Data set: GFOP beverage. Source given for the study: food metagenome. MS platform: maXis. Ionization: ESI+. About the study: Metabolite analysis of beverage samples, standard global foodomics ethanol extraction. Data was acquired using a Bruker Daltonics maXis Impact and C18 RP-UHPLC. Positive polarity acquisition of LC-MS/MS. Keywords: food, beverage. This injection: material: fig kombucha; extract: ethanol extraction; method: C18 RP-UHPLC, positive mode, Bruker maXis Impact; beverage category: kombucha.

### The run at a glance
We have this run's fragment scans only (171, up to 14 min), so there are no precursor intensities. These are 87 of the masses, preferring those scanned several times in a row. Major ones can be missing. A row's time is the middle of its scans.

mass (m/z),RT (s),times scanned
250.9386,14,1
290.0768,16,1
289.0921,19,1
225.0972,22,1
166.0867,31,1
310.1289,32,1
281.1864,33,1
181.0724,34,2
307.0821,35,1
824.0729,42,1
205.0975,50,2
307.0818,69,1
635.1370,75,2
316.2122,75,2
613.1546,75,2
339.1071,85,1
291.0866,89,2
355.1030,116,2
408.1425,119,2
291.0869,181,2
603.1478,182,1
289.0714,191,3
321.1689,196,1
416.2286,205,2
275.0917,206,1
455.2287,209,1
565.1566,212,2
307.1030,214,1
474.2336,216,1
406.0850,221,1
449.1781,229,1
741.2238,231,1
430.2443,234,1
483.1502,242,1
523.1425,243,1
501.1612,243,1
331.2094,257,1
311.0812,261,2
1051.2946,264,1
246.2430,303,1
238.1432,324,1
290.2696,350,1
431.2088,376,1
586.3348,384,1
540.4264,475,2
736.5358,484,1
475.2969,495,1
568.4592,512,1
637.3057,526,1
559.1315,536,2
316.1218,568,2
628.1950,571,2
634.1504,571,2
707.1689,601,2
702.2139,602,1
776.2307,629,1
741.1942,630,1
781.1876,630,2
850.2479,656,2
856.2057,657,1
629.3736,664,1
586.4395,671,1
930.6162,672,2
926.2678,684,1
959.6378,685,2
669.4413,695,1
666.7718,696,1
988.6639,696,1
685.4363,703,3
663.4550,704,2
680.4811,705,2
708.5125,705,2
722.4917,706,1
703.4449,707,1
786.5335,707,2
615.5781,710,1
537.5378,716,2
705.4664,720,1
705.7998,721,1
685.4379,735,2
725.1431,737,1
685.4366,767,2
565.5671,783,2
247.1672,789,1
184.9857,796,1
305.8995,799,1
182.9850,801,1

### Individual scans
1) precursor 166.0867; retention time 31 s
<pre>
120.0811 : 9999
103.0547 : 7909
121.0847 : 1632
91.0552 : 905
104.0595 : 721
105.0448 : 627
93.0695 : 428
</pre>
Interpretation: Putatively Phenylalanine (C9H11NO2, [M+H]+): NC(Cc1ccccc1)C(=O)O

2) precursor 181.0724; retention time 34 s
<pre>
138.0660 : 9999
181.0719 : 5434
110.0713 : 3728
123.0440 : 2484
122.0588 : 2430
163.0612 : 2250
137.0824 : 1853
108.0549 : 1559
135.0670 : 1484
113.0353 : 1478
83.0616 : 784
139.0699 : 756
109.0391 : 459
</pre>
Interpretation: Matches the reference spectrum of Theobromine. Formula C7H8N4O2, ion [M+H]+, structure Cn1cnc2c1c(=O)[nH]c(=O)n2C.

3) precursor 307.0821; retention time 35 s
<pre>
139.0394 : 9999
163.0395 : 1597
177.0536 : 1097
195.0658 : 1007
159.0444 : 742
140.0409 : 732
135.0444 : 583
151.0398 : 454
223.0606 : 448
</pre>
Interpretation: [M+H]+ of Epigallocatechin (C15H14O7); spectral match. Oc1cc(O)c2c(c1)OC(c1cc(O)c(O)c(O)c1)C(O)C2. Class: Phenylpropanoids and polyketides / Flavonoids.

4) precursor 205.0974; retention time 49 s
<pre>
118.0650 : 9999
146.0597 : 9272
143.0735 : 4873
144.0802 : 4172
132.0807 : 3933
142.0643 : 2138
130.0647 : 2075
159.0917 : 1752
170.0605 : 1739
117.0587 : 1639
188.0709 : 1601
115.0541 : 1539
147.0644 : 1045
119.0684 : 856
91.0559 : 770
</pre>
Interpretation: Neutral formula C11H12N2O2 ([M+H]+); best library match Tryptophan, SMILES NC(Cc1c[nH]c2ccccc12)C(=O)O.

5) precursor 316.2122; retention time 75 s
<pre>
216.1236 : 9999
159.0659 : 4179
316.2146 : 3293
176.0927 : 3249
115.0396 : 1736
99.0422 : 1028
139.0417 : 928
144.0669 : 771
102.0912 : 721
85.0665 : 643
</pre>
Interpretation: Tentatively COC(=O)CCC(=O)OCCN1C(C)(C)CC(O)CC1(C)C (C16H29NO5, [M+H]+).
Candidates for C16H29NO5 [M+H]+, with the chance of each: COC(=O)CCC(=O)OCCN1C(C)(C)CC(O)CC1(C)C: 65%; C=C(CC(=O)OC)OOCCN1C(C)(C)CC(O)CC1(C)C: 6%; COC(=O)CCC(=O)OCCN1C(C)(C)CCC(O)C1(C)C: 3%; other: 26%

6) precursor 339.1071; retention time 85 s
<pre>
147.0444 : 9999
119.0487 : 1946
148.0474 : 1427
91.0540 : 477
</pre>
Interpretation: [M+H]+ of C16H18O8; a weak lead is 4-P-Coumaroylquinic acid, O=C(C=Cc1ccc(O)cc1)OC1C(O)CC(O)(C(=O)O)CC1O or something close to it.

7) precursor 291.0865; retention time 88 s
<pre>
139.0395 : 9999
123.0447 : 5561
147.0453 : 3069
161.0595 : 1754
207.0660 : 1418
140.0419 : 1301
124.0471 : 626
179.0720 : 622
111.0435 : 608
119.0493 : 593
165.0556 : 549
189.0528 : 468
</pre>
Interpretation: [M+H]+ of epicatechin (C15H14O6); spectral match. OC1Cc2c(O)cc(O)cc2OC1c1ccc(O)c(O)c1 Alternative with the same formula: 3`,4,4`,5,7-Pentahydroxyflavan (Oc1cc(O)c2c(c1)OC(c1ccc(O)c(O)c1)CC2O). (Phenylpropanoids and polyketides / Flavonoids)

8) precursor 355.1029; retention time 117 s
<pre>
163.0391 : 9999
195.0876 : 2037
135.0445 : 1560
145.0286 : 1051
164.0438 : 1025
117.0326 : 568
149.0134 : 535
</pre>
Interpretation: Putatively Chlorogenic Acid (C16H18O9, [M+H]+): O=C(C=Cc1ccc(O)c(O)c1)OC1CC(O)(C(=O)O)CC(O)C1O The spectrum does not separate it from Cryptochlorogenic acid (O=C(C=Cc1ccc(O)c(O)c1)OC1C(O)CC(O)(C(=O)O)CC1O). (Organic oxygen compounds / Organooxygen compounds)

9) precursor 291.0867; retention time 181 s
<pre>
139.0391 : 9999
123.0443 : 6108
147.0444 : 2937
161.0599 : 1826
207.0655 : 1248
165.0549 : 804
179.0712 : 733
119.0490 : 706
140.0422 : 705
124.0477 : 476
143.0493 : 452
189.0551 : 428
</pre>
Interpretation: [M+H]+, C15H14O6, Oc1cc(O)c2c(c1)OC(c1ccc(O)c(O)c1)C(O)C2, epicatechin [level 2] The spectrum does not separate it from 3`,4,4`,5,7-Pentahydroxyflavan (Oc1cc(O)c2c(c1)OC(c1ccc(O)c(O)c1)CC2O). Class: Phenylpropanoids and polyketides / Flavonoids.

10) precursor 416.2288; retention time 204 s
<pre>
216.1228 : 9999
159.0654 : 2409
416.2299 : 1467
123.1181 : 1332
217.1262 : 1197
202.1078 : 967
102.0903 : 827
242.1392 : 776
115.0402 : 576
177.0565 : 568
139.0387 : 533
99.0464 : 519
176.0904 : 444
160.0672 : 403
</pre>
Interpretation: C20H34NO8+; most likely C20H33NO8 as [M+H]+. No structure assigned. A better scan would help confirm this.

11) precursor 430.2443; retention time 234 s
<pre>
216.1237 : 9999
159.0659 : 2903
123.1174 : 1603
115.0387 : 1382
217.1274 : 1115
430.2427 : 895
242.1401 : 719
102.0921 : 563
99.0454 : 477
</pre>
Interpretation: [M+H]+ of C21H35NO8, probably COC(=O)CCC(=O)OCCN1C(C)(C)CC(OC(=O)CCC(=O)OC)CC1(C)C. Likely class: Carboxylic acids and derivatives.
Candidates for C21H35NO8 [M+H]+, with the chance of each: COC(=O)CCC(=O)OCCN1C(C)(C)CC(OC(=O)CCC(=O)OC)CC1(C)C: 78%; other: 22%

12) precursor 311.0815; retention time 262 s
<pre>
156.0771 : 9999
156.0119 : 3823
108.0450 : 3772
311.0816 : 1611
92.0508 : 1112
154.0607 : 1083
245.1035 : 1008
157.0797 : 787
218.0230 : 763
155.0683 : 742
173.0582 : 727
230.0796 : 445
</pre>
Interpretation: [M+H]+ of C12H14N4O4S, probably Sulfadimethoxine, COc1cc(NS(=O)(=O)c2ccc(N)cc2)nc(OC)n1. Likely class: Benzene and substituted derivatives.
Candidates for C12H14N4O4S [M+H]+, with the chance of each: Sulfadimethoxine, COc1cc(NS(=O)(=O)c2ccc(N)cc2)nc(OC)n1: 79%; sulphamoprine, COc1cc(OC)nc(NS(=O)(=O)c2ccc(N)cc2)n1: 9%; Sulfadoxine, COc1ncnc(NS(=O)(=O)c2ccc(N)cc2)c1OC: 5%; other: 7%

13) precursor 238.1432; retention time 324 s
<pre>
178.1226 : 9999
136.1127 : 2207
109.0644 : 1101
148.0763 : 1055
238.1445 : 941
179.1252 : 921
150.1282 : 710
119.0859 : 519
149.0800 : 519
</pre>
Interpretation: Mass differences fit C2H4O2 to 178.1226. C13H20NO3+; most likely C13H19NO3 as [M+H]+. No structure assigned.

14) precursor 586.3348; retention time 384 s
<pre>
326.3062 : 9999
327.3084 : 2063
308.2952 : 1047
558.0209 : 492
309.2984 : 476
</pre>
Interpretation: A weak lead: PI-Cer 20:0;O2, C26H52NO11P, [M+H]+.

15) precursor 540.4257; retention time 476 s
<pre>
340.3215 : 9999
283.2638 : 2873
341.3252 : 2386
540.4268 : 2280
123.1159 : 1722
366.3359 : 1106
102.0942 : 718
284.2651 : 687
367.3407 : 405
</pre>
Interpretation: C31H58NO6+; most likely C31H57NO6 as [M+H]+. No structure assigned.
Candidates for C31H57NO6 [M+H]+, with the chance of each: CCCCCCCCCCCCCCCC(=O)OCCN1C(C)(C)CC(OC(=O)CCC(=O)O)CC1(C)C (in silico): 23%; other: 77%

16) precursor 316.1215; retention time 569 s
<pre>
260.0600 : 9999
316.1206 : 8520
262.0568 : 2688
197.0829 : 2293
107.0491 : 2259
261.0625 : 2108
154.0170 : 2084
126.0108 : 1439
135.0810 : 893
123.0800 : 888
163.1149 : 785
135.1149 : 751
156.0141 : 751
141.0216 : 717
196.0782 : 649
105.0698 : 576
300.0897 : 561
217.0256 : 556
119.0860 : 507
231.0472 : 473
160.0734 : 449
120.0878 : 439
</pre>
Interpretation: Mass differences fit C4H8 to 260.0600. [M+H]+ of C17H18ClN3O, probably Bumetrizole, Cc1cc(-n2nc3ccc(Cl)cc3n2)c(O)c(C(C)(C)C)c1. Likely class: Azoles.
Candidates for C17H18ClN3O [M+H]+, with the chance of each: Bumetrizole, Cc1cc(-n2nc3ccc(Cl)cc3n2)c(O)c(C(C)(C)C)c1: 89%; other: 11%

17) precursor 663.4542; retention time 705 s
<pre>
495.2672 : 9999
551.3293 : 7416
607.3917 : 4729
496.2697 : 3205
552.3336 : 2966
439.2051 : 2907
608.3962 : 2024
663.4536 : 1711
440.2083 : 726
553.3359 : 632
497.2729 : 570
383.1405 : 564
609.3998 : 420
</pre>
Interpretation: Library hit: Tris(2,4-di-tert-butylphenyl)phosphate; C42H63O4P; [M+H]+; CC(C)(C)c1ccc(OP(=O)(Oc2ccc(C(C)(C)C)cc2C(C)(C)C)Oc2ccc(C(C)(C)C)cc2C(C)(C)C)c(C(C)(C)C)c1.

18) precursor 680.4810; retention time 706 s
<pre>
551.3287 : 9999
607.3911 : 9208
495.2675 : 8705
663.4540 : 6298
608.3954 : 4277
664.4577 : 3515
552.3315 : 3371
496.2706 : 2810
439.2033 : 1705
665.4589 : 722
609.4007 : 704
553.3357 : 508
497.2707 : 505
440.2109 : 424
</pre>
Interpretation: Comes out with scan 17, and the two masses fit one molecule, C42H63O4P, as [M+H]+ there and [M+NH4]+ here. Mass differences fit NH3 to 663.4540. [M+NH4]+ of C42H63O4P, probably Tris(2,4-di-tert-butylphenyl)phosphate, CC(C)(C)c1ccc(OP(=O)(Oc2ccc(C(C)(C)C)cc2C(C)(C)C)Oc2ccc(C(C)(C)C)cc2C(C)(C)C)c(C(C)(C)C)c1.
Candidates for C42H63O4P [M+NH4]+, with the chance of each: Tris(2,4-di-tert-butylphenyl)phosphate, CC(C)(C)c1ccc(OP(=O)(Oc2ccc(C(C)(C)C)cc2C(C)(C)C)Oc2ccc(C(C)(C)C)cc2C(C)(C)C)c(C(C)(C)C)c1: 80%; other: 20%

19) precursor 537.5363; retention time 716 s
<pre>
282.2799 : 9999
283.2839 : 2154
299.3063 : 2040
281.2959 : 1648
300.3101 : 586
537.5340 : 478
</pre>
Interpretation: [M+H]+ of C34H68N2O2; a weak lead is N-[2-(hexadecanoylamino)ethyl]hexadecanamide, CCCCCCCCCCCCCCCC(=O)NCCNC(=O)CCCCCCCCCCCCCCC or something close to it.

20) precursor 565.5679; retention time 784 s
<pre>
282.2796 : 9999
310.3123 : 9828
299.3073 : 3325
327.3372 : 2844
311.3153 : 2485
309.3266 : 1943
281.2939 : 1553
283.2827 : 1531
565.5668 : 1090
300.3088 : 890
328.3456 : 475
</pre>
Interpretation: C36H73N2O2+; most likely C36H72N2O2 as [M+H]+. No structure assigned. Likely class: Fatty Acyls.
Candidates for C36H72N2O2 [M+H]+, with the chance of each: N-[2-(hexadecanoylamino)ethyl]octadecanamide, CCCCCCCCCCCCCCCCCC(=O)NCCNC(=O)CCCCCCCCCCCCCCC: 61%; other: 39%

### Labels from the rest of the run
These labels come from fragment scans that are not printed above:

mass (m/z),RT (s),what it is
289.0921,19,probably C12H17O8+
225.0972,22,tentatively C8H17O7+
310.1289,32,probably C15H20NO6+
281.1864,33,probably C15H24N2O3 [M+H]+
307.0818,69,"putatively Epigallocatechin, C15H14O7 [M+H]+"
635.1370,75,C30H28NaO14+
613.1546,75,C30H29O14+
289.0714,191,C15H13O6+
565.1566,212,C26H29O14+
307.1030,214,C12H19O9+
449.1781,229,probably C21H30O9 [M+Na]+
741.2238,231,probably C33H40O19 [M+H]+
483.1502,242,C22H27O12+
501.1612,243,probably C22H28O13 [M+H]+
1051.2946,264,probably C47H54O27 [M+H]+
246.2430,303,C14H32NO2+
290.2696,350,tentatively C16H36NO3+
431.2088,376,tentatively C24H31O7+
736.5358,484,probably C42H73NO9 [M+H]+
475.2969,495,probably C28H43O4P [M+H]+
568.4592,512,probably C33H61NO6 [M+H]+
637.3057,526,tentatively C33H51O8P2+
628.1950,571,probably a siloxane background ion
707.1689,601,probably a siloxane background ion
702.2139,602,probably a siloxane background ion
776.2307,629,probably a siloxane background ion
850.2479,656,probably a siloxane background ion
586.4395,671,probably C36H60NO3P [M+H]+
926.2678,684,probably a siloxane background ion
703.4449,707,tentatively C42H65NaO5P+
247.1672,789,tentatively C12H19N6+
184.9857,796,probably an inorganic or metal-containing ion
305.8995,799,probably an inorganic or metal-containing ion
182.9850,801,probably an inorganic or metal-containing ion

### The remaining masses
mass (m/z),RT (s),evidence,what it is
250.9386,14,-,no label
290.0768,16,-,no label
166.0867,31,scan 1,"putatively Phenylalanine, C9H11NO2 [M+H]+"
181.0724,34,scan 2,"putatively Theobromine, C7H8N4O2 [M+H]+"
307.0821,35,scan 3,"putatively Epigallocatechin, C15H14O7 [M+H]+"
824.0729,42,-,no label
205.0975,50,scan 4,"putatively Tryptophan, C11H12N2O2 [M+H]+"
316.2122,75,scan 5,"tentatively COC(=O)CCC(=O)OCCN1C(C)(C)CC(O)CC1(C)C, C16H29NO5 [M+H]+, usually a lab contaminant"
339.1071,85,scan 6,"tentatively 4-P-Coumaroylquinic acid or an isomer, C16H18O8 [M+H]+"
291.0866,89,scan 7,"putatively epicatechin or an isomer, C15H14O6 [M+H]+"
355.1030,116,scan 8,"putatively Chlorogenic Acid or an isomer, C16H18O9 [M+H]+"
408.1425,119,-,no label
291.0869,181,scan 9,"putatively epicatechin or an isomer, C15H14O6 [M+H]+"
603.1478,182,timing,probably [2M+Na]+ of the molecule that gives 291.0869 (putatively epicatechin or an isomer)
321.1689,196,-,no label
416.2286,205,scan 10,probably C20H33NO8 [M+H]+
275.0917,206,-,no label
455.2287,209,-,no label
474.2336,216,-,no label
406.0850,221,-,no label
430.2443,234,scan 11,"likely COC(=O)CCC(=O)OCCN1C(C)(C)CC(OC(=O)CCC(=O)OC)CC1(C)C, C21H35NO8 [M+H]+, usually a lab contaminant"
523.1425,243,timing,probably [M+Na]+ of the molecule that gives 501.1612 (C22H28O13)
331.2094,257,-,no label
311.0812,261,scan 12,"likely Sulfadimethoxine, C12H14N4O4S [M+H]+, often an added standard"
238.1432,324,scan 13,probably C13H19NO3 [M+H]+
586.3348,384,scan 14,"tentatively PI-Cer 20:0;O2, C26H52NO11P [M+H]+"
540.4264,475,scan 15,probably C31H57NO6 [M+H]+
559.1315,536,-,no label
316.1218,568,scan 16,"likely Bumetrizole, C17H18ClN3O [M+H]+, usually a lab contaminant"
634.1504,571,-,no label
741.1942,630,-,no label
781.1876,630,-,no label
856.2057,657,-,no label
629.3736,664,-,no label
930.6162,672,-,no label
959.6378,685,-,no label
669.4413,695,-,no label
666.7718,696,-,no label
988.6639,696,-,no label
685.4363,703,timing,"probably [M+Na]+ of the molecule that gives 663.4550 (putatively Tris(2,4-di-tert-butylphenyl)phosphate), usually a lab contaminant"
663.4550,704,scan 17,"putatively Tris(2,4-di-tert-butylphenyl)phosphate, C42H63O4P [M+H]+, usually a lab contaminant"
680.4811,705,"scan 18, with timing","probably [M+NH4]+ of the molecule that gives 663.4550 (putatively Tris(2,4-di-tert-butylphenyl)phosphate), usually a lab contaminant"
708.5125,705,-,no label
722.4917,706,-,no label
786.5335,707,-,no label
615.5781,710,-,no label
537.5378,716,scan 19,"tentatively N-[2-(hexadecanoylamino)ethyl]hexadecanamide or an isomer, C34H68N2O2 [M+H]+, usually a lab contaminant"
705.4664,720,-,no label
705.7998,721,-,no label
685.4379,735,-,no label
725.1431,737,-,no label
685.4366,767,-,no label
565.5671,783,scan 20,probably C36H72N2O2 [M+H]+

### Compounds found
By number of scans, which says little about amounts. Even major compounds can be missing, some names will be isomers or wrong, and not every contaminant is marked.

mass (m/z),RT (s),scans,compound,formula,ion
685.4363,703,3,"putatively Tris(2,4-di-tert-butylphenyl)phosphate, usually a lab contaminant",C42H63O4P,probably [M+Na]+
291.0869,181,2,putatively epicatechin or an isomer,C15H14O6,[M+H]+
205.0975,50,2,putatively Tryptophan,C11H12N2O2,[M+H]+
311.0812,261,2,"likely Sulfadimethoxine, often an added standard",C12H14N4O4S,[M+H]+
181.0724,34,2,putatively Theobromine,C7H8N4O2,[M+H]+
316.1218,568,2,"likely Bumetrizole, usually a lab contaminant",C17H18ClN3O,[M+H]+
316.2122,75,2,"tentatively COC(=O)CCC(=O)OCCN1C(C)(C)CC(O)CC1(C)C, usually a lab contaminant",C16H29NO5,[M+H]+
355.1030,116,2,putatively Chlorogenic Acid or an isomer,C16H18O9,[M+H]+
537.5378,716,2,"tentatively N-[2-(hexadecanoylamino)ethyl]hexadecanamide or an isomer, usually a lab contaminant",C34H68N2O2,[M+H]+
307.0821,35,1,putatively Epigallocatechin,C15H14O7,[M+H]+
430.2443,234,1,"likely COC(=O)CCC(=O)OCCN1C(C)(C)CC(OC(=O)CCC(=O)OC)CC1(C)C, usually a lab contaminant",C21H35NO8,[M+H]+
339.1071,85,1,tentatively 4-P-Coumaroylquinic acid or an isomer,C16H18O8,[M+H]+
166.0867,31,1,putatively Phenylalanine,C9H11NO2,[M+H]+
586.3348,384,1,tentatively PI-Cer 20:0;O2,C26H52NO11P,[M+H]+